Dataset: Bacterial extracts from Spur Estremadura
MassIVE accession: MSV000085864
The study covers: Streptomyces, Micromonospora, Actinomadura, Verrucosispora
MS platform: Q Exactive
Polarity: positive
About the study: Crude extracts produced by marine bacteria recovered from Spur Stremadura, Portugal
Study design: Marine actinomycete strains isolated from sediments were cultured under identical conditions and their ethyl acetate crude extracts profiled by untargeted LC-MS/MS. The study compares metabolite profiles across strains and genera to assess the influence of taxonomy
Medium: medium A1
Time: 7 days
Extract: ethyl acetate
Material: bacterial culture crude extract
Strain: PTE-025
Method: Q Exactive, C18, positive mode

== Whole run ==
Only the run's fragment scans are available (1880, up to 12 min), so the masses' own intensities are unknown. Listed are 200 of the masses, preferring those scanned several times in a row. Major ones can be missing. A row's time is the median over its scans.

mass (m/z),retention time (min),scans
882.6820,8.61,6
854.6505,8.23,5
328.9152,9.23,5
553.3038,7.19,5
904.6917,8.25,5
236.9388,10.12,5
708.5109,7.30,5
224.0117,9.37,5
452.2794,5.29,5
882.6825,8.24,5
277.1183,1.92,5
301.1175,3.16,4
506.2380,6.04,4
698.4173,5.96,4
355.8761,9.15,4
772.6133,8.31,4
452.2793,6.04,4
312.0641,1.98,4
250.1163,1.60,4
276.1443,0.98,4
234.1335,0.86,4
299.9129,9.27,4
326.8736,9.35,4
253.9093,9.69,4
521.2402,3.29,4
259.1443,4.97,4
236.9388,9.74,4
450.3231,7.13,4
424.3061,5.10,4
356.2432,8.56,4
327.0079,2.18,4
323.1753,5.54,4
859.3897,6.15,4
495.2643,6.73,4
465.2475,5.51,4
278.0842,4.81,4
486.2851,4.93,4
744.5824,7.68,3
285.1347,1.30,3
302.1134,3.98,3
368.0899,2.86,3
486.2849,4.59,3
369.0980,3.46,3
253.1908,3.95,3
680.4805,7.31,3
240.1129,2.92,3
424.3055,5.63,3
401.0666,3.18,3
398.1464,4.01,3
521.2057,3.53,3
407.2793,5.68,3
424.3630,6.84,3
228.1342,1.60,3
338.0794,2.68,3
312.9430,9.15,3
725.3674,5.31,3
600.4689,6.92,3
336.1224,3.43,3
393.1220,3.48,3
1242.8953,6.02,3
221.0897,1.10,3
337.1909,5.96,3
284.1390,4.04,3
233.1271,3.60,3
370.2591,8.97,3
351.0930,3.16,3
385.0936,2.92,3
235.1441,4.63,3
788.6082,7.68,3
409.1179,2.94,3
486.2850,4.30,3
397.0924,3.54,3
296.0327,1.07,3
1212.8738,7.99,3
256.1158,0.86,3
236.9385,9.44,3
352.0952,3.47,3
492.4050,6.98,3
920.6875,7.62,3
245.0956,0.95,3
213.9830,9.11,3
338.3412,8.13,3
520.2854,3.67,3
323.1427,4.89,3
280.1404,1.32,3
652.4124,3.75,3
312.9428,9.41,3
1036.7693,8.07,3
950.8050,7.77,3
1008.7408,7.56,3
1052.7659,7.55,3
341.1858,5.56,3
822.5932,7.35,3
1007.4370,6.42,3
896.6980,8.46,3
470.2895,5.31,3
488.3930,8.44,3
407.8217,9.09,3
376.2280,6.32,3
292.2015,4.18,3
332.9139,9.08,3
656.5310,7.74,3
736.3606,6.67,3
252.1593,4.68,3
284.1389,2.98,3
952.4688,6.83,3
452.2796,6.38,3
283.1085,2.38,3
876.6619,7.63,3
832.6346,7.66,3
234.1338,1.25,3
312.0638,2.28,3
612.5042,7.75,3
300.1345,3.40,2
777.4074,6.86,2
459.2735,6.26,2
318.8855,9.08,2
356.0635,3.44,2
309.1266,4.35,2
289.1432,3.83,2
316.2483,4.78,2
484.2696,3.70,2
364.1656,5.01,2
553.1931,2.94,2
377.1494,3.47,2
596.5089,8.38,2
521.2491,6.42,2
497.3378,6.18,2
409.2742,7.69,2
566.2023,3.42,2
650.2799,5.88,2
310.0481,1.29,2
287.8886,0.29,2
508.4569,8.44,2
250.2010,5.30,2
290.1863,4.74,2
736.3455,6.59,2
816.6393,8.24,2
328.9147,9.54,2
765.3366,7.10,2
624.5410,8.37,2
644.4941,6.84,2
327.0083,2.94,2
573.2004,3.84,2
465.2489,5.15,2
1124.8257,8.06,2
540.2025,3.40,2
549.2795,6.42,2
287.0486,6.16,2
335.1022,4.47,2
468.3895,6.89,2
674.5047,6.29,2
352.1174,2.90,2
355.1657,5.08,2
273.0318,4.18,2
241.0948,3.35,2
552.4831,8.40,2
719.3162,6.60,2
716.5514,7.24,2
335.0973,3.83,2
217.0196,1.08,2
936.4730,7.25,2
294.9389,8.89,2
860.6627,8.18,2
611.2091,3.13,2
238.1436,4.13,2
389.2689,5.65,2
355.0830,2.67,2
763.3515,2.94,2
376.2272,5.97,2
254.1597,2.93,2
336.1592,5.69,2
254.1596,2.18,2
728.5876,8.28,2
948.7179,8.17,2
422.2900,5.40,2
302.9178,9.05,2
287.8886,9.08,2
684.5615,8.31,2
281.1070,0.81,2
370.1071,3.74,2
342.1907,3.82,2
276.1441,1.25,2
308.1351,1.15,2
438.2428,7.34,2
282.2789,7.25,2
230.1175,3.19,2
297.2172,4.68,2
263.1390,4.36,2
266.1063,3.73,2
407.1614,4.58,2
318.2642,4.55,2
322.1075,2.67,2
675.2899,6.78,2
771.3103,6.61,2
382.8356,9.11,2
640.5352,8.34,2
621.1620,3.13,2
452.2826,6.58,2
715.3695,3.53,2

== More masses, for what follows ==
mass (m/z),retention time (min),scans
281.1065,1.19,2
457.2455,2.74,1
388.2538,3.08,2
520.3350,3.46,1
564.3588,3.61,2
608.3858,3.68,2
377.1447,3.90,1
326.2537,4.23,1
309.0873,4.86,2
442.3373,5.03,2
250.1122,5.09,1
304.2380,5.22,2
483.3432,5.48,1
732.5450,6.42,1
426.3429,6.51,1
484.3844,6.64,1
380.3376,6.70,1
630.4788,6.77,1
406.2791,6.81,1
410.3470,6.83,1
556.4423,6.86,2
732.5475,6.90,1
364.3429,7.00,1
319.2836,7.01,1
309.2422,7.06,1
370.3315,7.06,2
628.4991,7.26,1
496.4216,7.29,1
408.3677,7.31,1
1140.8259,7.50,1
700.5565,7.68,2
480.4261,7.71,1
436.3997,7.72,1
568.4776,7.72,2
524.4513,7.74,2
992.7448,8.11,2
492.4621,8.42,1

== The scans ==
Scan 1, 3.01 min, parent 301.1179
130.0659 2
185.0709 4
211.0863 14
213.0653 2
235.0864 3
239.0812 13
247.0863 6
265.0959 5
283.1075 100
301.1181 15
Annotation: [M+H]+ of C16H16N2O4; best candidate, uncertain: 3,4,5-trihydroxy-1-(9H-pyrido[3,4-b]indol-1-yl)pentan-1-one, O=C(CC(O)C(O)CO)c1nccc2c1[nH]c1ccccc12. (p = 0.64).
Peak assignments: 211.0863 C13H11N2O+; 239.0812 C14H11N2O2+; 247.0863 C16H11N2O+; 283.1075 C16H15N2O3+; 301.1181 precursor
Candidates for C16H16N2O4 [M+H]+, with the chance of each: 3,4,5-trihydroxy-1-(9H-pyrido[3,4-b]indol-1-yl)pentan-1-one, O=C(CC(O)C(O)CO)c1nccc2c1[nH]c1ccccc12 (64%); 3,4,5-trihydroxy-2-(9H-pyrido[3,4-b]indol-1-yl)pentanal, O=CC(c1nccc2c1[nH]c1ccccc12)C(O)C(O)CO (3%); other (33%)

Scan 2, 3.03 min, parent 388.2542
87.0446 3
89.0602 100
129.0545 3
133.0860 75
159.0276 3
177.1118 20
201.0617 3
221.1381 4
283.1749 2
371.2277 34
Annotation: Best structure, with high confidence: Octaethylene glycol, OCCOCCOCCOCCOCCOCCOCCOCCO (C16H34O9, [M+NH4]+). (p = 0.91). Likely class: Organooxygen compounds.
Peak assignments: 89.0602 C4H9O2+ (*CCOCCO); 133.0860 C6H13O3+ (*CCOCCOCCO); 177.1118 C8H17O4+ (*CCOCCOCCOCCO); 371.2277 C16H35O9+
Candidates for C16H34O9 [M+NH4]+, with the chance of each: Octaethylene glycol, OCCOCCOCCOCCOCCOCCOCCOCCO (91%); other (9%)

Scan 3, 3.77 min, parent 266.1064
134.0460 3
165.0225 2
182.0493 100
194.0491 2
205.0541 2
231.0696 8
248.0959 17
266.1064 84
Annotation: Likely CSc1nc(NCC=C(C)CO)c2[nH]cnc2n1 (C11H15N5OS, [M+H]+). (p = 0.80).
Peak assignments: 182.0493 C6H8N5S+ (*Nc1nc(SC)nc2nc[nH]c12); 231.0696 C11H11N4S+; 248.0959 C11H14N5S+; 266.1064 precursor
Candidates for C11H15N5OS [M+H]+, with the chance of each: CSc1nc(NCC=C(C)CO)c2[nH]cnc2n1 (80%); other (20%)

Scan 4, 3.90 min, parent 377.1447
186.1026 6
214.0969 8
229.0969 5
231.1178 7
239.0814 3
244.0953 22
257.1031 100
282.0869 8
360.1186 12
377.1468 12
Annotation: Likely Riboflavin, Cc1cc2nc3c(=O)[nH]c(=O)nc-3n(CC(O)C(O)C(O)CO)c2cc1C (C17H20N4O6, [M+H]+). (p = 0.81).
Peak assignments: 186.1026 C11H12N3+; 214.0969 C12H12N3O+; 229.0969 C13H13N2O2+; 282.0869 C15H12N3O3+; 360.1186 C17H18N3O6+; 377.1468 precursor
Candidates for C17H20N4O6 [M+H]+, with the chance of each: Riboflavin, Cc1cc2nc3c(=O)[nH]c(=O)nc-3n(CC(O)C(O)C(O)CO)c2cc1C (81%); other (19%)

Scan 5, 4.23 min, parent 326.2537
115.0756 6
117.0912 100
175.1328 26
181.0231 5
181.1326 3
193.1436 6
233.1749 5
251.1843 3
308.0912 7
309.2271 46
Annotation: [M+NH4]+ of C15H32O6; a weak lead is PPG (5), CC(O)COC(C)COC(C)COC(C)COC(C)CO or something close to it. (p = 0.56).
Peak assignments: 115.0756 C6H11O2+; 117.0912 C6H13O2+; 175.1328 C9H19O3+; 193.1436 C9H21O4+; 233.1749 C12H25O4+; 309.2271 C15H33O6+
Candidates for C15H32O6 [M+NH4]+, with the chance of each: PPG (5), CC(O)COC(C)COC(C)COC(C)COC(C)CO (33%); OCCCOCCCOCCCOCCCOCCCO (22%); CC(O)COCC(C)OCC(C)OCC(C)OCC(C)O (in silico) (6%); CC(O)COC(C)COCC(C)OCC(C)OCC(C)O (4%); CC(O)COCC(C)OC(C)COCC(C)OC(C)CO (3%); other (32%)

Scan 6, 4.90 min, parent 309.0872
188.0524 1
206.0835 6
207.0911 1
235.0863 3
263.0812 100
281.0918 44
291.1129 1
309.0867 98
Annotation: Likely Flazin, O=C(O)c1cc2c([nH]c3ccccc32)c(-c2ccc(CO)o2)n1 (C17H12N2O4, [M+H]+). (p = 0.76).
Peak assignments: 263.0812 C16H11N2O2+; 281.0918 C16H13N2O3+; 309.0867 precursor
Candidates for C17H12N2O4 [M+H]+, with the chance of each: Flazin, O=C(O)c1cc2c([nH]c3ccccc32)c(-c2ccc(CO)o2)n1 (76%); other (24%)

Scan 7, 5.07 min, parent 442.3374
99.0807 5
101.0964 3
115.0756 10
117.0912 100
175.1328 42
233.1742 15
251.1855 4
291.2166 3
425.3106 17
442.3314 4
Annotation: Likely PPG (7), CC(O)COC(C)COC(C)COC(C)COC(C)COC(C)COC(C)CO (C21H44O8, [M+NH4]+). (p = 0.76).
Peak assignments: 99.0807 C6H11O+; 115.0756 C6H11O2+; 117.0912 C6H13O2+; 175.1328 C9H19O3+; 233.1742 C12H25O4+; 425.3106 C21H45O8+
Candidates for C21H44O8 [M+NH4]+, with the chance of each: PPG (7), CC(O)COC(C)COC(C)COC(C)COC(C)COC(C)COC(C)CO (76%); CC(O)COCC(C)OCC(C)OCC(C)OCC(C)OCC(C)OCC(C)O (4%); other (20%)

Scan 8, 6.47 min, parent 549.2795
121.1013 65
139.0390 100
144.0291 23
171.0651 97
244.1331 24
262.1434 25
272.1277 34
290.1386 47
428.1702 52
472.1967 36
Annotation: [M+H]+ of C28H40N2O9; a weak lead is Antimycin A, CCCCCCC1C(=O)OC(C)C(NC(=O)c2cccc(NC=O)c2O)C(=O)OC(C)C1OC(=O)CC(C)C or something close to it. This scan alone may not settle the call. (p = 0.64).
Peak assignments: 121.1013 C9H13+; 139.0390 C7H7O3+; 144.0291 C5H6NO4+; 171.0651 C8H11O4+; 244.1331 C15H18NO2+; 262.1434 C15H20NO3+; 272.1277 C16H18NO3+; 290.1386 C16H20NO4+; 472.1967 C25H30NO8+
Candidates for C28H40N2O9 [M+H]+, with the chance of each: Antimycin A, CCCCCCC1C(=O)OC(C)C(NC(=O)c2cccc(NC=O)c2O)C(=O)OC(C)C1OC(=O)CC(C)C (44%); Antimycin A1a, CCCCCCC1C(=O)OC(C)C(NC(=O)c2cccc(NC=O)c2O)C(=O)OC(C)C1OC(=O)C(C)CC (11%); other (45%)

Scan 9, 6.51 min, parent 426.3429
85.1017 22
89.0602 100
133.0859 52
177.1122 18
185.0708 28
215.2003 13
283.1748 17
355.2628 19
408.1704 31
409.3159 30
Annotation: [M+NH4]+ of C21H44O7; best candidate, uncertain: CCCCCCCCCOCCOCCOCCOCCOCCOCCO. (p = 0.62).
Peak assignments: 85.1017 C6H13+; 89.0602 C4H9O2+; 133.0859 C6H13O3+; 177.1122 C8H17O4+; 215.2003 C13H27O2+; 283.1748 C12H27O7+; 409.3159 C21H45O7+
Candidates for C21H44O7 [M+NH4]+, with the chance of each: CCCCCCCCCOCCOCCOCCOCCOCCOCCO (62%); other (38%)

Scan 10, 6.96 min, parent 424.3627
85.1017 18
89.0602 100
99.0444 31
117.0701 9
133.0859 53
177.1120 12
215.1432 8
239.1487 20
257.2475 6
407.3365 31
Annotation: [M+NH4]+ of C22H46O6; a weak lead is Laureth-5, CCCCCCCCCCCCOCCOCCOCCOCCOCCO or something close to it. (p = 0.66).
Peak assignments: 85.1017 C6H13+; 99.0444 C5H7O2+; 117.0701 C9H9+; 239.1487 C10H23O6+; 407.3365 C22H47O6+

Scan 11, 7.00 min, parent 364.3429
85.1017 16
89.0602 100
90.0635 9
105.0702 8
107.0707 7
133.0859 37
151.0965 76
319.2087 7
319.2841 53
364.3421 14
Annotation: [M+NH4]+ of C20H42O4; a weak lead is 2-[2-(2-tetradecoxyethoxy)ethoxy]ethanol, CCCCCCCCCCCCCCOCCOCCOCCO or something close to it. (p = 0.50).
Peak assignments: 85.1017 C6H13+; 105.0702 C8H9+; 107.0707 C4H11O3+; 151.0965 C6H15O4+; 319.2841 C18H39O4+; 364.3421 precursor

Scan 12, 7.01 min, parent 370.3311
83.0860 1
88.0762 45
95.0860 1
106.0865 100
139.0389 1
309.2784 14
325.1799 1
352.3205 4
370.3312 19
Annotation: Likely the lipid FA 18:1 amide of diethanolamine (C22H43NO3, [M+H]+). (p = 0.77).
Peak assignments: 88.0762 C4H10NO+; 106.0865 C4H12NO2+; 309.2784 C20H37O2+; 370.3312 precursor

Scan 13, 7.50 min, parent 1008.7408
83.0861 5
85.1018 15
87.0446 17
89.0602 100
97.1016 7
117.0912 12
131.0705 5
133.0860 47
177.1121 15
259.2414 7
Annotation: [M+NH4]+ of C50H102O18; a weak lead is CCCCCCCCCCCCCCCCOCCOCCOCCOCCOCCOCCOCCOCCOCCOCCOCCOCCOCCOCCOCCOCCOCCO or something close to it. (p = 0.56).
Peak assignments: 83.0861 C6H11+; 85.1018 C6H13+; 87.0446 C4H7O2+; 89.0602 C4H9O2+; 97.1016 C7H13+; 117.0912 C6H13O2+; 131.0705 C6H11O3+; 133.0860 C6H13O3+; 177.1121 C8H17O4+; 259.2414 C19H31+

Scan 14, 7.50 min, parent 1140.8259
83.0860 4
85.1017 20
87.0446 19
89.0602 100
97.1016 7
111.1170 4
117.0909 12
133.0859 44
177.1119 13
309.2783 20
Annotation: [M+NH4]+ of C56H114O21; a weak lead is Polyethylene glycol cetyl ether, CCCCCCCCCCCCCCCCOCCOCCOCCOCCOCCOCCOCCOCCOCCOCCOCCOCCOCCOCCOCCOCCOCCOCCOCCOCCO or something close to it. (p = 0.50).
Peak assignments: 85.1017 C6H13+; 87.0446 C4H7O2+; 89.0602 C4H9O2+; 97.1016 C7H13+; 117.0909 C6H13O2+; 133.0859 C6H13O3+; 177.1119 C8H17O4+; 309.2783 C20H37O2+
Candidates for C56H114O21 [M+NH4]+, with the chance of each: Polyethylene glycol cetyl ether, CCCCCCCCCCCCCCCCOCCOCCOCCOCCOCCOCCOCCOCCOCCOCCOCCOCCOCCOCCOCCOCCOCCOCCOCCOCCO (37%); other (63%)

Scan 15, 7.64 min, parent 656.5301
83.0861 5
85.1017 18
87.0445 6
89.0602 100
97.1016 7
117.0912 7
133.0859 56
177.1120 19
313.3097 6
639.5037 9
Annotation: [M+NH4]+ of C34H70O10; a weak lead is CCCCCCCCCCCCCCCCOCCOCCOCCOCCOCCOCCOCCOCCOCCO or something close to it. (p = 0.67). Likely class: Organooxygen compounds.
Peak assignments: 83.0861 C6H11+; 85.1017 C6H13+; 87.0445 C4H7O2+; 97.1016 C7H13+; 117.0912 C6H13O2+; 313.3097 C20H41O2+; 639.5037 C34H71O10+

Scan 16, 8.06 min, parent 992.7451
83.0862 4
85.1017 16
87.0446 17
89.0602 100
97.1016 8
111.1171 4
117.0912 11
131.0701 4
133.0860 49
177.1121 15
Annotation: [M+NH4]+ of C50H102O17; a weak lead is CCCCCCCCCCCCCCCCCCOCCOCCOCCOCCOCCOCCOCCOCCOCCOCCOCCOCCOCCOCCOCCOCCO or something close to it. (p = 0.53).
Peak assignments: 83.0862 C6H11+; 85.1017 C6H13+; 87.0446 C4H7O2+; 89.0602 C4H9O2+; 97.1016 C7H13+; 117.0912 C6H13O2+; 131.0701 C6H11O3+; 133.0860 C6H13O3+; 177.1121 C8H17O4+

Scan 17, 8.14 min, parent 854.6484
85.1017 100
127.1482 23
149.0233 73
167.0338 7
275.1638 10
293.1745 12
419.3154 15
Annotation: [2M+NH4]+ of C26H42O4; a weak lead is Diisononyl phthalate, CC(C)CCCCCCOC(=O)c1ccccc1C(=O)OCCCCCCC(C)C or something close to it. Another ion of the same compound would help confirm this. (p = 0.59).
Peak assignments: 85.1017 C6H13+; 127.1482 C9H19+; 149.0233 C8H5O3+; 167.0338 C8H7O4+; 275.1638 C17H23O3+; 293.1745 C17H25O4+; 419.3154 C26H43O4+

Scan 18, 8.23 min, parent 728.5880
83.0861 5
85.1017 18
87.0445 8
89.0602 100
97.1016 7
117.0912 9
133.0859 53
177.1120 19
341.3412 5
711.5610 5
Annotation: [M+NH4]+ of C38H78O11; a weak lead is CCCCCCCCCCCCCCCCCCOCCOCCOCCOCCOCCOCCOCCOCCOCCOCCO or something close to it. (p = 0.53).
Peak assignments: 83.0861 C6H11+; 85.1017 C6H13+; 87.0445 C4H7O2+; 97.1016 C7H13+; 117.0912 C6H13O2+; 341.3412 C22H45O2+; 711.5610 C38H79O11+

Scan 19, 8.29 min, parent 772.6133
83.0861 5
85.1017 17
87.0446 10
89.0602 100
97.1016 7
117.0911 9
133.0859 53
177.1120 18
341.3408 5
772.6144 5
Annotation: Likely CCCCCCCCCCCCCCCCCCOCCOCCOCCOCCOCCOCCOCCOCCOCCOCCOCCO or a close isomer (C40H82O12, [M+NH4]+). (p = 0.71). Likely class: Organooxygen compounds.
Peak assignments: 83.0861 C6H11+; 85.1017 C6H13+; 87.0446 C4H7O2+; 89.0602 C4H9O2+; 97.1016 C7H13+; 117.0911 C6H13O2+; 133.0859 C6H13O3+; 177.1120 C8H17O4+; 341.3408 C22H45O2+; 772.6144 precursor

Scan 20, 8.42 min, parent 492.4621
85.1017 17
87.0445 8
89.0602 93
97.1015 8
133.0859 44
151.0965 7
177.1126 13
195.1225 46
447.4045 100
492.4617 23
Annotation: [M+NH4]+ of C28H58O5; a weak lead is 2-[2-[2-(2-icosoxyethoxy)ethoxy]ethoxy]ethanol, CCCCCCCCCCCCCCCCCCCCOCCOCCOCCOCCO or something close to it. (p = 0.52).
Peak assignments: 85.1017 C6H13+; 87.0445 C4H7O2+; 97.1015 C7H13+; 151.0965 C6H15O4+; 195.1225 C8H19O5+; 447.4045 C26H55O5+; 492.4617 precursor

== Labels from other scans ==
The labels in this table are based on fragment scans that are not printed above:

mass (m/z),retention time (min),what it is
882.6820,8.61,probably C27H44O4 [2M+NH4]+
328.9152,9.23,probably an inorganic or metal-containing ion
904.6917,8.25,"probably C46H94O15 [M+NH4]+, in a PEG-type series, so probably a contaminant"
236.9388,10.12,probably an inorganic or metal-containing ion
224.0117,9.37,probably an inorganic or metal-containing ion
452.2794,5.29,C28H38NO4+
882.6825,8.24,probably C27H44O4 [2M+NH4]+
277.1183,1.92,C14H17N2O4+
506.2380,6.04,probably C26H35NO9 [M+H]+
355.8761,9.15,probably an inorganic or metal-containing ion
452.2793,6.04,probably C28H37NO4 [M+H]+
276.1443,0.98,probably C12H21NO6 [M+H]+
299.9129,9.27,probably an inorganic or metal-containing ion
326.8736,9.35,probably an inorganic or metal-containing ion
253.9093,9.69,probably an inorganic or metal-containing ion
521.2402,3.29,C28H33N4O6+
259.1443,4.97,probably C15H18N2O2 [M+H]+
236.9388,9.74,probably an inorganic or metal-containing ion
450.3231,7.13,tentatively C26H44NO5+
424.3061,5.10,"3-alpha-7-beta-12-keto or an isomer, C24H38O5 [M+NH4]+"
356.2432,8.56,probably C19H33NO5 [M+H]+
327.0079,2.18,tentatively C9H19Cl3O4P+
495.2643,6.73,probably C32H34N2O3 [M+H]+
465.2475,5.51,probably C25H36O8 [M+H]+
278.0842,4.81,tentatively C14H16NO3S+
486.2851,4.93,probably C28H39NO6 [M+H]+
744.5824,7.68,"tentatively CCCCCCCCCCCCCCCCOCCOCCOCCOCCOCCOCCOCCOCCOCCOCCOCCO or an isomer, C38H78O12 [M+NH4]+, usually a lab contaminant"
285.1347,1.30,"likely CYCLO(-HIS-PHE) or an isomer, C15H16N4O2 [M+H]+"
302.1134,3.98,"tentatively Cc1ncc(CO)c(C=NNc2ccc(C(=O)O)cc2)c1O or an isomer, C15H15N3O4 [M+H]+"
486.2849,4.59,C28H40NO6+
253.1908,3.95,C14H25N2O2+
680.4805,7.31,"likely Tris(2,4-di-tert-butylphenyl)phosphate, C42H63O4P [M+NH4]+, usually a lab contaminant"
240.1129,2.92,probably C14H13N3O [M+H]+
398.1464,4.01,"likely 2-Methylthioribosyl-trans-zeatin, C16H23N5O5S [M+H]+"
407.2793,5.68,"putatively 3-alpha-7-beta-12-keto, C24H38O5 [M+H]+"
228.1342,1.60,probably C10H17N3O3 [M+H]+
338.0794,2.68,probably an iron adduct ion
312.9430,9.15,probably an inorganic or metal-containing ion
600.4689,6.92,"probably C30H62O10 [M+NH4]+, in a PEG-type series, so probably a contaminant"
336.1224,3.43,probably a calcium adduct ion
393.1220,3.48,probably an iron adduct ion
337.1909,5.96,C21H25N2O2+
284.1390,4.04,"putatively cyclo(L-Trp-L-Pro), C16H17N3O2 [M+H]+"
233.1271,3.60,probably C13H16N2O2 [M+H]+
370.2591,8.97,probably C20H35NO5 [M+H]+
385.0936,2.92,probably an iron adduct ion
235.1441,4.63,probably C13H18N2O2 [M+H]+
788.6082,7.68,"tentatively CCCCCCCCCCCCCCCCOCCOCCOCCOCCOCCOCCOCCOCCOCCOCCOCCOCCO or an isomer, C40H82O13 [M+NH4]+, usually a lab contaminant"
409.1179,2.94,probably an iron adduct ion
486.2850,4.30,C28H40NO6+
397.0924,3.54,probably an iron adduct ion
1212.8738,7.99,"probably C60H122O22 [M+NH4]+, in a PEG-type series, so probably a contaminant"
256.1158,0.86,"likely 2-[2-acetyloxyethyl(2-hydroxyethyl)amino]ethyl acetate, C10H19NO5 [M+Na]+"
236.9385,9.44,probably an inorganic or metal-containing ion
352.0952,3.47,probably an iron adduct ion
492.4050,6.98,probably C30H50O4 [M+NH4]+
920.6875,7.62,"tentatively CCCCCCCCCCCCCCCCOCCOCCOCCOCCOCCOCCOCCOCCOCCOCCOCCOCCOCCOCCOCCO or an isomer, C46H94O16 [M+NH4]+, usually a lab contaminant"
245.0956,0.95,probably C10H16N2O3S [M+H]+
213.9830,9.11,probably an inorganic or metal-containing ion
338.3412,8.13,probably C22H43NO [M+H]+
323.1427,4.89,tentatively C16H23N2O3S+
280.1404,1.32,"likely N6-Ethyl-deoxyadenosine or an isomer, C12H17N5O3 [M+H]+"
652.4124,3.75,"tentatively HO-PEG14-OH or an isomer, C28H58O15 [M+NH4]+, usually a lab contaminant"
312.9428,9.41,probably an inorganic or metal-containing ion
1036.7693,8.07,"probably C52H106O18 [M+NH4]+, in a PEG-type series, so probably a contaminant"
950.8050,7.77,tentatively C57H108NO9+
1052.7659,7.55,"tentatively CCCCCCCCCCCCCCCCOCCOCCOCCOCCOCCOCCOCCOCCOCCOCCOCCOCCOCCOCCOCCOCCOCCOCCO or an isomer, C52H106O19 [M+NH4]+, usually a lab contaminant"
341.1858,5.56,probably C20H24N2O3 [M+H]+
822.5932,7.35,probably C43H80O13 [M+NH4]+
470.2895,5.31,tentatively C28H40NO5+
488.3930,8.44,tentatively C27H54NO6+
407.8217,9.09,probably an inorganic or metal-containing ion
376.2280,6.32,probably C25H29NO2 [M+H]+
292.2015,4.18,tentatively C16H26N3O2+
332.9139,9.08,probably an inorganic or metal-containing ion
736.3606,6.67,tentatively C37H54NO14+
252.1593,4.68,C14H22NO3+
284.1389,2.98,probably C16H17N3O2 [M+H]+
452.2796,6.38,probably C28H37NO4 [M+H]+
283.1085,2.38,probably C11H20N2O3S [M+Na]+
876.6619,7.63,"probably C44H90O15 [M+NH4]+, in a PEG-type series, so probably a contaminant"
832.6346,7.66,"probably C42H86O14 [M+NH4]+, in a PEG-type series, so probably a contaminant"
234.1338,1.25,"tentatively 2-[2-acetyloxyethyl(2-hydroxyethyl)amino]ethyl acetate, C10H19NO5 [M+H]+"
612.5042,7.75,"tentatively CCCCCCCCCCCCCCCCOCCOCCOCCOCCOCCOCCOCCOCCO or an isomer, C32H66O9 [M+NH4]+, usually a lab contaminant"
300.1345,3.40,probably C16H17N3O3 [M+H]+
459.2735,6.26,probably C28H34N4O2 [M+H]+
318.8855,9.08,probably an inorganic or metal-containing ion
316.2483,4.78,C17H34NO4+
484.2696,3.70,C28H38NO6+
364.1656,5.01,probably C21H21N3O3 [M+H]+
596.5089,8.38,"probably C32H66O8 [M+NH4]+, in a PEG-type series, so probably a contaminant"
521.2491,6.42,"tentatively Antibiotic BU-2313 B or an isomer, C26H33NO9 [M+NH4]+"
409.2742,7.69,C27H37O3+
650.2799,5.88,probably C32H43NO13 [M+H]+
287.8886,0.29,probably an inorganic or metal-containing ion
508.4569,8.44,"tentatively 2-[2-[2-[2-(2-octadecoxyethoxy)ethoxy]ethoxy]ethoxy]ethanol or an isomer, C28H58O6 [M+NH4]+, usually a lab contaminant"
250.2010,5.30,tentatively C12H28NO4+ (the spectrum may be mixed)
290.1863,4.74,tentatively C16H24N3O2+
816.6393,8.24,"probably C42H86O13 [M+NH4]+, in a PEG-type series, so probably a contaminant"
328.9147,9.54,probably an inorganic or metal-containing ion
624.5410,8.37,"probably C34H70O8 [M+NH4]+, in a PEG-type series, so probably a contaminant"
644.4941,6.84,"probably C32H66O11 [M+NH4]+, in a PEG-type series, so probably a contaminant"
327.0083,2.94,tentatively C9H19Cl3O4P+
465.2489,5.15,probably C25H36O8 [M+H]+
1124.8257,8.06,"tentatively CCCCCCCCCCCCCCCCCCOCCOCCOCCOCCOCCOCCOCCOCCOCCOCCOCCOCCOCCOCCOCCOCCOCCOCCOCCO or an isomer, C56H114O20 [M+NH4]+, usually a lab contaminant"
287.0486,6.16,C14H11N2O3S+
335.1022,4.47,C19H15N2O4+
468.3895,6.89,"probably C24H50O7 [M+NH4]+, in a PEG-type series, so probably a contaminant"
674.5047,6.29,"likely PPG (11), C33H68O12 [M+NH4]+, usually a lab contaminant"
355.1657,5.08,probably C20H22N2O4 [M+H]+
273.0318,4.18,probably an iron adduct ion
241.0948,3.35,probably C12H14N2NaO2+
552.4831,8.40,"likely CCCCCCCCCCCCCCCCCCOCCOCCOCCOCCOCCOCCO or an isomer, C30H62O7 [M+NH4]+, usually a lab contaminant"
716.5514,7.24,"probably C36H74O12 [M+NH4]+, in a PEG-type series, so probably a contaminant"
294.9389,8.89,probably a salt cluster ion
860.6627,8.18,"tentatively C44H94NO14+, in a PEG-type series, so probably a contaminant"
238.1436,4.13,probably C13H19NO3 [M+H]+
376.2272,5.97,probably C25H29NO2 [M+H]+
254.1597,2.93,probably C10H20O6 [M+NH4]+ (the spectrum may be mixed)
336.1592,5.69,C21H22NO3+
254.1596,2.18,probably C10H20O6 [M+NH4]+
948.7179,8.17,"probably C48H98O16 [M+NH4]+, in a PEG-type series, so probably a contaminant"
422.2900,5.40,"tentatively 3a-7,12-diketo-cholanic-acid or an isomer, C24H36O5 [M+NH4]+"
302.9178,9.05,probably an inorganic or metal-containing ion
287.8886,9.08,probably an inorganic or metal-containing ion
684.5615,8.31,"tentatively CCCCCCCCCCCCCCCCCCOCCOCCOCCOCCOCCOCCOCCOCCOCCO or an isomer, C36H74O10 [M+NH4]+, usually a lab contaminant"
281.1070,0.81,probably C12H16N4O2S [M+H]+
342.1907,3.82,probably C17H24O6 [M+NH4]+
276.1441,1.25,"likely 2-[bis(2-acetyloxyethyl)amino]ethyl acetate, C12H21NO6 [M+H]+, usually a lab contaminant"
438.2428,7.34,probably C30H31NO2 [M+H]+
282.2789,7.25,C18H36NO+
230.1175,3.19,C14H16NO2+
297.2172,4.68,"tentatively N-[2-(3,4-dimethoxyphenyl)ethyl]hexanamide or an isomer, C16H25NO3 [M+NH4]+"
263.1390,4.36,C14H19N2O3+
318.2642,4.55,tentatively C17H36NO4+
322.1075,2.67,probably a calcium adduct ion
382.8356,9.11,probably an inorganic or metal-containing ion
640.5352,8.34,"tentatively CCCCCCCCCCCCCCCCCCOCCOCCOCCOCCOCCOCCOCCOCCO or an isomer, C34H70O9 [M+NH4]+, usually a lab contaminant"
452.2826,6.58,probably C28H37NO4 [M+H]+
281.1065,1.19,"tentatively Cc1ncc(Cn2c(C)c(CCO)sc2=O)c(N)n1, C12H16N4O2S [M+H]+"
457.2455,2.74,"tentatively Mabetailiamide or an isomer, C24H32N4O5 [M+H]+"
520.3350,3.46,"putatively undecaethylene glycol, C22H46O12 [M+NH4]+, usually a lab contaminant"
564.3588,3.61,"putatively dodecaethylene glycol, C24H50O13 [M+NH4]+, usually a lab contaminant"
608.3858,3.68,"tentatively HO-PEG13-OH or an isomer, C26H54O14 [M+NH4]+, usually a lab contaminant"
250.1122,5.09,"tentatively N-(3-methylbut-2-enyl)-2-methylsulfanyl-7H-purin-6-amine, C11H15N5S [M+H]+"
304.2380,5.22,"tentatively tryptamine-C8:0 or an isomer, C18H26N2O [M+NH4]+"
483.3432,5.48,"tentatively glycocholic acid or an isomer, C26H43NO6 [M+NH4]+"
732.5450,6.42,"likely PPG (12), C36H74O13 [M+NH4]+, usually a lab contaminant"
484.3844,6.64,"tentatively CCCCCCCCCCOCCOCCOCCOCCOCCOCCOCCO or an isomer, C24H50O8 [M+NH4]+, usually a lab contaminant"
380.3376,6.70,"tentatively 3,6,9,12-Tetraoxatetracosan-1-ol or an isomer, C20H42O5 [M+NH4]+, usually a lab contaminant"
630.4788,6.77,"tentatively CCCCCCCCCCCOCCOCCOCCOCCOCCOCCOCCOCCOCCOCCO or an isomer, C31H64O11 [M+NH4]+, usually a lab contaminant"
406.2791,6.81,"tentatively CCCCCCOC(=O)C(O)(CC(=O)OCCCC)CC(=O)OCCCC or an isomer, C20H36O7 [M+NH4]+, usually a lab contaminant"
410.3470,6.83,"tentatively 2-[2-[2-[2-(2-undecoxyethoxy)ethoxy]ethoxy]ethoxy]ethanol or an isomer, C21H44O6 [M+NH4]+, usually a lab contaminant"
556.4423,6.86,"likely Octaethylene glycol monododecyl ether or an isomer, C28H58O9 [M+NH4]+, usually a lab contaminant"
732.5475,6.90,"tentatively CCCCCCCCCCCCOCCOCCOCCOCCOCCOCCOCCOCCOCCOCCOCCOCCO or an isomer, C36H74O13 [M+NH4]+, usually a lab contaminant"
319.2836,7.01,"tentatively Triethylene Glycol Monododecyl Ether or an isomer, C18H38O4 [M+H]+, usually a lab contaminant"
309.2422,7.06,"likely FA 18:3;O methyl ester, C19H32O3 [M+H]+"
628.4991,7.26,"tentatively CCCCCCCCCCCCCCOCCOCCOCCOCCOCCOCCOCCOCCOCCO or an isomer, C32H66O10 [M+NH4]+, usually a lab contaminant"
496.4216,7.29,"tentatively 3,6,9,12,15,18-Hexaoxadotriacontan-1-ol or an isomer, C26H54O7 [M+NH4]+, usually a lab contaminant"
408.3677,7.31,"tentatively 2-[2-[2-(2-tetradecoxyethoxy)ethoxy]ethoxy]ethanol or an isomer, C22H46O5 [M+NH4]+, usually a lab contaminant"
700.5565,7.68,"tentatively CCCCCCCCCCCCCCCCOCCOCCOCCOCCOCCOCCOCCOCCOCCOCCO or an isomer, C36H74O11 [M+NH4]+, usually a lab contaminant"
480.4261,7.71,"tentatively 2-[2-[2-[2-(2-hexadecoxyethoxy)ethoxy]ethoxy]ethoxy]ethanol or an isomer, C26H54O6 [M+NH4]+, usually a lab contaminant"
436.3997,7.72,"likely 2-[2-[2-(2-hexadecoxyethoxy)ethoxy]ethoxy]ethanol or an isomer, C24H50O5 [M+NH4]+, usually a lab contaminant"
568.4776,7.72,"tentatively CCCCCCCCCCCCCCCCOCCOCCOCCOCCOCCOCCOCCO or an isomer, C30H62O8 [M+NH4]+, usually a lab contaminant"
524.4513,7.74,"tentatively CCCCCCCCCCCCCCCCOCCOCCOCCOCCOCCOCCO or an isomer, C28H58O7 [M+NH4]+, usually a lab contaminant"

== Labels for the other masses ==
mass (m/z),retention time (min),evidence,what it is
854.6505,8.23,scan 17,"tentatively Diisononyl phthalate or an isomer, C26H42O4 [2M+NH4]+, usually a lab contaminant"
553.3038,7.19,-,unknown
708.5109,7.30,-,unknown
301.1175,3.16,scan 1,"tentatively 3,4,5-trihydroxy-1-(9H-pyrido[3,4-b]indol-1-yl)pentan-1-one, C16H16N2O4 [M+H]+"
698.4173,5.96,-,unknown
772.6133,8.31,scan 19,"likely CCCCCCCCCCCCCCCCCCOCCOCCOCCOCCOCCOCCOCCOCCOCCOCCOCCO or an isomer, C40H82O12 [M+NH4]+, usually a lab contaminant"
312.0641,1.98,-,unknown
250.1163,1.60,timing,probably [M+Na]+ of the molecule that gives 228.1342 (C10H17N3O3)
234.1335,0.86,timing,probably [M+H]+ of the molecule that gives 256.1158 (C10H19NO5)
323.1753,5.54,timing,probably [M+H-H2O]+ of the molecule that gives 341.1858 (C20H24N2O3)
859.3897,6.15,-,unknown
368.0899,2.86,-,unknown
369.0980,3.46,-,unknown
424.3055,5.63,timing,probably [M+NH4]+ of the molecule that gives 407.2793 (putatively 3-alpha-7-beta-12-keto)
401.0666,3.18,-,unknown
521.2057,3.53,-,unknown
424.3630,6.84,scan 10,"tentatively Laureth-5 or an isomer, C22H46O6 [M+NH4]+, usually a lab contaminant"
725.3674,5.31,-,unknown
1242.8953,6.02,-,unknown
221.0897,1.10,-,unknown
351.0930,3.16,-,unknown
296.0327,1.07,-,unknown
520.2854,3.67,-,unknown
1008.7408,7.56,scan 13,"tentatively CCCCCCCCCCCCCCCCOCCOCCOCCOCCOCCOCCOCCOCCOCCOCCOCCOCCOCCOCCOCCOCCOCCO or an isomer, C50H102O18 [M+NH4]+, usually a lab contaminant"
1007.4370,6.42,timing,probably [2M+H]+ of the molecule that gives 521.2491 (tentatively Antibiotic BU-2313 B or an isomer)
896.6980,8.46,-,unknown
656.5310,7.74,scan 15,"tentatively CCCCCCCCCCCCCCCCOCCOCCOCCOCCOCCOCCOCCOCCOCCO or an isomer, C34H70O10 [M+NH4]+, usually a lab contaminant"
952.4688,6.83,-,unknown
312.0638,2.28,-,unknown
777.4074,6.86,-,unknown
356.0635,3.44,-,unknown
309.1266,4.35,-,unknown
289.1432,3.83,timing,probably [M+H-2H2O]+ of the molecule that gives 342.1907 (C17H24O6)
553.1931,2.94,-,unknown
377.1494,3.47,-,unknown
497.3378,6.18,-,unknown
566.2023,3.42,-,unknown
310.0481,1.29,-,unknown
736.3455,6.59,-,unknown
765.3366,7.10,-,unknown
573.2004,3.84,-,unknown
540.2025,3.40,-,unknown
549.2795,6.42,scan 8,"tentatively Antimycin A or an isomer, C28H40N2O9 [M+H]+"
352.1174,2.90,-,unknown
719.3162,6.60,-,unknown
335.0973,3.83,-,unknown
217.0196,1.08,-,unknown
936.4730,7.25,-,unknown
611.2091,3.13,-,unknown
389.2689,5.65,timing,probably [M+H-H2O]+ of the molecule that gives 407.2793 (putatively 3-alpha-7-beta-12-keto)
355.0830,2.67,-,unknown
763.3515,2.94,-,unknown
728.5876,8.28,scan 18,"tentatively CCCCCCCCCCCCCCCCCCOCCOCCOCCOCCOCCOCCOCCOCCOCCOCCO or an isomer, C38H78O11 [M+NH4]+, usually a lab contaminant"
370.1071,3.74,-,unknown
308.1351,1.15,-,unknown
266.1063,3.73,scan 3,"likely CSc1nc(NCC=C(C)CO)c2[nH]cnc2n1, C11H15N5OS [M+H]+"
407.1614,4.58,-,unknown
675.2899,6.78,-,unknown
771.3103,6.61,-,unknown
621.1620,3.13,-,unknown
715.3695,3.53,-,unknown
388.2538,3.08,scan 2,"Octaethylene glycol, C16H34O9 [M+NH4]+, usually a lab contaminant"
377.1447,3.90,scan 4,"likely Riboflavin, C17H20N4O6 [M+H]+"
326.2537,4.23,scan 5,"tentatively PPG (5) or an isomer, C15H32O6 [M+NH4]+, usually a lab contaminant"
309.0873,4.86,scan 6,"likely Flazin, C17H12N2O4 [M+H]+"
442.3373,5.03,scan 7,"likely PPG (7), C21H44O8 [M+NH4]+, usually a lab contaminant"
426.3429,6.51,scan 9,"tentatively CCCCCCCCCOCCOCCOCCOCCOCCOCCO, C21H44O7 [M+NH4]+, usually a lab contaminant"
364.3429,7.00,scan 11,"tentatively 2-[2-(2-tetradecoxyethoxy)ethoxy]ethanol or an isomer, C20H42O4 [M+NH4]+, usually a lab contaminant"
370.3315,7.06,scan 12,"likely FA 18:1 amide of diethanolamine, C22H43NO3 [M+H]+, usually a lab contaminant"
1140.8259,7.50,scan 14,"tentatively Polyethylene glycol cetyl ether or an isomer, C56H114O21 [M+NH4]+, usually a lab contaminant"
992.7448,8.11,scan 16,"tentatively CCCCCCCCCCCCCCCCCCOCCOCCOCCOCCOCCOCCOCCOCCOCCOCCOCCOCCOCCOCCOCCOCCO or an isomer, C50H102O17 [M+NH4]+, usually a lab contaminant"
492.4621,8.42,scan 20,"tentatively 2-[2-[2-(2-icosoxyethoxy)ethoxy]ethoxy]ethanol or an isomer, C28H58O5 [M+NH4]+, usually a lab contaminant"

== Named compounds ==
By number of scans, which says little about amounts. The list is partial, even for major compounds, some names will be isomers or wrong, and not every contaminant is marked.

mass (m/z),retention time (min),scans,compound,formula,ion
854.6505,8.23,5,"tentatively Diisononyl phthalate or an isomer, usually a lab contaminant",C26H42O4,[2M+NH4]+
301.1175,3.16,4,"tentatively 3,4,5-trihydroxy-1-(9H-pyrido[3,4-b]indol-1-yl)pentan-1-one",C16H16N2O4,[M+H]+
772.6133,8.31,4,"likely CCCCCCCCCCCCCCCCCCOCCOCCOCCOCCOCCOCCOCCOCCOCCOCCOCCO or an isomer, usually a lab contaminant",C40H82O12,[M+NH4]+
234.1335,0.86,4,likely 2-[2-acetyloxyethyl(2-hydroxyethyl)amino]ethyl acetate,C10H19NO5,probably [M+H]+
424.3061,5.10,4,3-alpha-7-beta-12-keto or an isomer,C24H38O5,[M+NH4]+
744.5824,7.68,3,"tentatively CCCCCCCCCCCCCCCCOCCOCCOCCOCCOCCOCCOCCOCCOCCOCCOCCO or an isomer, usually a lab contaminant",C38H78O12,[M+NH4]+
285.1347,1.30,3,likely CYCLO(-HIS-PHE) or an isomer,C15H16N4O2,[M+H]+
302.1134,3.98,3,tentatively Cc1ncc(CO)c(C=NNc2ccc(C(=O)O)cc2)c1O or an isomer,C15H15N3O4,[M+H]+
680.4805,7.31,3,"likely Tris(2,4-di-tert-butylphenyl)phosphate, usually a lab contaminant",C42H63O4P,[M+NH4]+
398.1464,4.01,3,likely 2-Methylthioribosyl-trans-zeatin,C16H23N5O5S,[M+H]+
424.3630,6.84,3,"tentatively Laureth-5 or an isomer, usually a lab contaminant",C22H46O6,[M+NH4]+
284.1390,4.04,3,putatively cyclo(L-Trp-L-Pro),C16H17N3O2,[M+H]+
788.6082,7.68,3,"tentatively CCCCCCCCCCCCCCCCOCCOCCOCCOCCOCCOCCOCCOCCOCCOCCOCCOCCO or an isomer, usually a lab contaminant",C40H82O13,[M+NH4]+
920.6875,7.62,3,"tentatively CCCCCCCCCCCCCCCCOCCOCCOCCOCCOCCOCCOCCOCCOCCOCCOCCOCCOCCOCCOCCO or an isomer, usually a lab contaminant",C46H94O16,[M+NH4]+
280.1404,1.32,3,likely N6-Ethyl-deoxyadenosine or an isomer,C12H17N5O3,[M+H]+
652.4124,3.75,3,"tentatively HO-PEG14-OH or an isomer, usually a lab contaminant",C28H58O15,[M+NH4]+
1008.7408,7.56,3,"tentatively CCCCCCCCCCCCCCCCOCCOCCOCCOCCOCCOCCOCCOCCOCCOCCOCCOCCOCCOCCOCCOCCOCCO or an isomer, usually a lab contaminant",C50H102O18,[M+NH4]+
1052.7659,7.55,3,"tentatively CCCCCCCCCCCCCCCCOCCOCCOCCOCCOCCOCCOCCOCCOCCOCCOCCOCCOCCOCCOCCOCCOCCOCCO or an isomer, usually a lab contaminant",C52H106O19,[M+NH4]+
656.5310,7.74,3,"tentatively CCCCCCCCCCCCCCCCOCCOCCOCCOCCOCCOCCOCCOCCOCCO or an isomer, usually a lab contaminant",C34H70O10,[M+NH4]+
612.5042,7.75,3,"tentatively CCCCCCCCCCCCCCCCOCCOCCOCCOCCOCCOCCOCCOCCO or an isomer, usually a lab contaminant",C32H66O9,[M+NH4]+
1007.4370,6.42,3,tentatively Antibiotic BU-2313 B or an isomer,C26H33NO9,probably [2M+H]+
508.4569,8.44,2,"tentatively 2-[2-[2-[2-(2-octadecoxyethoxy)ethoxy]ethoxy]ethoxy]ethanol or an isomer, usually a lab contaminant",C28H58O6,[M+NH4]+
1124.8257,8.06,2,"tentatively CCCCCCCCCCCCCCCCCCOCCOCCOCCOCCOCCOCCOCCOCCOCCOCCOCCOCCOCCOCCOCCOCCOCCOCCOCCO or an isomer, usually a lab contaminant",C56H114O20,[M+NH4]+
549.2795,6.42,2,tentatively Antimycin A or an isomer,C28H40N2O9,[M+H]+
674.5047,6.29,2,"likely PPG (11), usually a lab contaminant",C33H68O12,[M+NH4]+
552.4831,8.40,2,"likely CCCCCCCCCCCCCCCCCCOCCOCCOCCOCCOCCOCCO or an isomer, usually a lab contaminant",C30H62O7,[M+NH4]+
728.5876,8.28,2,"tentatively CCCCCCCCCCCCCCCCCCOCCOCCOCCOCCOCCOCCOCCOCCOCCOCCO or an isomer, usually a lab contaminant",C38H78O11,[M+NH4]+
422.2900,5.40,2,"tentatively 3a-7,12-diketo-cholanic-acid or an isomer",C24H36O5,[M+NH4]+
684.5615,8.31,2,"tentatively CCCCCCCCCCCCCCCCCCOCCOCCOCCOCCOCCOCCOCCOCCOCCO or an isomer, usually a lab contaminant",C36H74O10,[M+NH4]+
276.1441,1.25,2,"likely 2-[bis(2-acetyloxyethyl)amino]ethyl acetate, usually a lab contaminant",C12H21NO6,[M+H]+
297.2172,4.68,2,"tentatively N-[2-(3,4-dimethoxyphenyl)ethyl]hexanamide or an isomer",C16H25NO3,[M+NH4]+
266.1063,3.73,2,likely CSc1nc(NCC=C(C)CO)c2[nH]cnc2n1,C11H15N5OS,[M+H]+
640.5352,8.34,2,"tentatively CCCCCCCCCCCCCCCCCCOCCOCCOCCOCCOCCOCCOCCOCCO or an isomer, usually a lab contaminant",C34H70O9,[M+NH4]+
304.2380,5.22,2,tentatively tryptamine-C8:0 or an isomer,C18H26N2O,[M+NH4]+
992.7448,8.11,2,"tentatively CCCCCCCCCCCCCCCCCCOCCOCCOCCOCCOCCOCCOCCOCCOCCOCCOCCOCCOCCOCCOCCOCCO or an isomer, usually a lab contaminant",C50H102O17,[M+NH4]+
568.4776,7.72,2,"tentatively CCCCCCCCCCCCCCCCOCCOCCOCCOCCOCCOCCOCCO or an isomer, usually a lab contaminant",C30H62O8,[M+NH4]+
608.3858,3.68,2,"tentatively HO-PEG13-OH or an isomer, usually a lab contaminant",C26H54O14,[M+NH4]+
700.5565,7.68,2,"tentatively CCCCCCCCCCCCCCCCOCCOCCOCCOCCOCCOCCOCCOCCOCCOCCO or an isomer, usually a lab contaminant",C36H74O11,[M+NH4]+
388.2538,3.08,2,"Octaethylene glycol, usually a lab contaminant",C16H34O9,[M+NH4]+
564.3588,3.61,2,"putatively dodecaethylene glycol, usually a lab contaminant",C24H50O13,[M+NH4]+
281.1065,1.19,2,tentatively Cc1ncc(Cn2c(C)c(CCO)sc2=O)c(N)n1,C12H16N4O2S,[M+H]+
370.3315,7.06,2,"likely FA 18:1 amide of diethanolamine, usually a lab contaminant",C22H43NO3,[M+H]+
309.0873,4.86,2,likely Flazin,C17H12N2O4,[M+H]+
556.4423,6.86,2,"likely Octaethylene glycol monododecyl ether or an isomer, usually a lab contaminant",C28H58O9,[M+NH4]+
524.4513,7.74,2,"tentatively CCCCCCCCCCCCCCCCOCCOCCOCCOCCOCCOCCO or an isomer, usually a lab contaminant",C28H58O7,[M+NH4]+
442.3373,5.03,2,"likely PPG (7), usually a lab contaminant",C21H44O8,[M+NH4]+
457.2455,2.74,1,tentatively Mabetailiamide or an isomer,C24H32N4O5,[M+H]+
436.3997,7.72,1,"likely 2-[2-[2-(2-hexadecoxyethoxy)ethoxy]ethoxy]ethanol or an isomer, usually a lab contaminant",C24H50O5,[M+NH4]+
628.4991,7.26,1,"tentatively CCCCCCCCCCCCCCOCCOCCOCCOCCOCCOCCOCCOCCOCCO or an isomer, usually a lab contaminant",C32H66O10,[M+NH4]+
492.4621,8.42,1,"tentatively 2-[2-[2-(2-icosoxyethoxy)ethoxy]ethoxy]ethanol or an isomer, usually a lab contaminant",C28H58O5,[M+NH4]+
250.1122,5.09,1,tentatively N-(3-methylbut-2-enyl)-2-methylsulfanyl-7H-purin-6-amine,C11H15N5S,[M+H]+
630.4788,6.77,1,"tentatively CCCCCCCCCCCOCCOCCOCCOCCOCCOCCOCCOCCOCCOCCO or an isomer, usually a lab contaminant",C31H64O11,[M+NH4]+
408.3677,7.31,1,"tentatively 2-[2-[2-(2-tetradecoxyethoxy)ethoxy]ethoxy]ethanol or an isomer, usually a lab contaminant",C22H46O5,[M+NH4]+
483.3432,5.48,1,tentatively glycocholic acid or an isomer,C26H43NO6,[M+NH4]+
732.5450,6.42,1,"likely PPG (12), usually a lab contaminant",C36H74O13,[M+NH4]+
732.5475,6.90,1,"tentatively CCCCCCCCCCCCOCCOCCOCCOCCOCCOCCOCCOCCOCCOCCOCCOCCO or an isomer, usually a lab contaminant",C36H74O13,[M+NH4]+
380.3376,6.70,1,"tentatively 3,6,9,12-Tetraoxatetracosan-1-ol or an isomer, usually a lab contaminant",C20H42O5,[M+NH4]+
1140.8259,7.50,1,"tentatively Polyethylene glycol cetyl ether or an isomer, usually a lab contaminant",C56H114O21,[M+NH4]+
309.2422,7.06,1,likely FA 18:3;O methyl ester,C19H32O3,[M+H]+
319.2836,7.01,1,"tentatively Triethylene Glycol Monododecyl Ether or an isomer, usually a lab contaminant",C18H38O4,[M+H]+
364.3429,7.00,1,"tentatively 2-[2-(2-tetradecoxyethoxy)ethoxy]ethanol or an isomer, usually a lab contaminant",C20H42O4,[M+NH4]+
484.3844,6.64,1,"tentatively CCCCCCCCCCOCCOCCOCCOCCOCCOCCOCCO or an isomer, usually a lab contaminant",C24H50O8,[M+NH4]+
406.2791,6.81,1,"tentatively CCCCCCOC(=O)C(O)(CC(=O)OCCCC)CC(=O)OCCCC or an isomer, usually a lab contaminant",C20H36O7,[M+NH4]+
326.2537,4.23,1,"tentatively PPG (5) or an isomer, usually a lab contaminant",C15H32O6,[M+NH4]+
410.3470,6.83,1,"tentatively 2-[2-[2-[2-(2-undecoxyethoxy)ethoxy]ethoxy]ethoxy]ethanol or an isomer, usually a lab contaminant",C21H44O6,[M+NH4]+
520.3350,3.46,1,"putatively undecaethylene glycol, usually a lab contaminant",C22H46O12,[M+NH4]+
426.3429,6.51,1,"tentatively CCCCCCCCCOCCOCCOCCOCCOCCOCCO, usually a lab contaminant",C21H44O7,[M+NH4]+
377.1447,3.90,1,likely Riboflavin,C17H20N4O6,[M+H]+
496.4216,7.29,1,"tentatively 3,6,9,12,15,18-Hexaoxadotriacontan-1-ol or an isomer, usually a lab contaminant",C26H54O7,[M+NH4]+
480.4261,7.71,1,"tentatively 2-[2-[2-[2-(2-hexadecoxyethoxy)ethoxy]ethoxy]ethoxy]ethanol or an isomer, usually a lab contaminant",C26H54O6,[M+NH4]+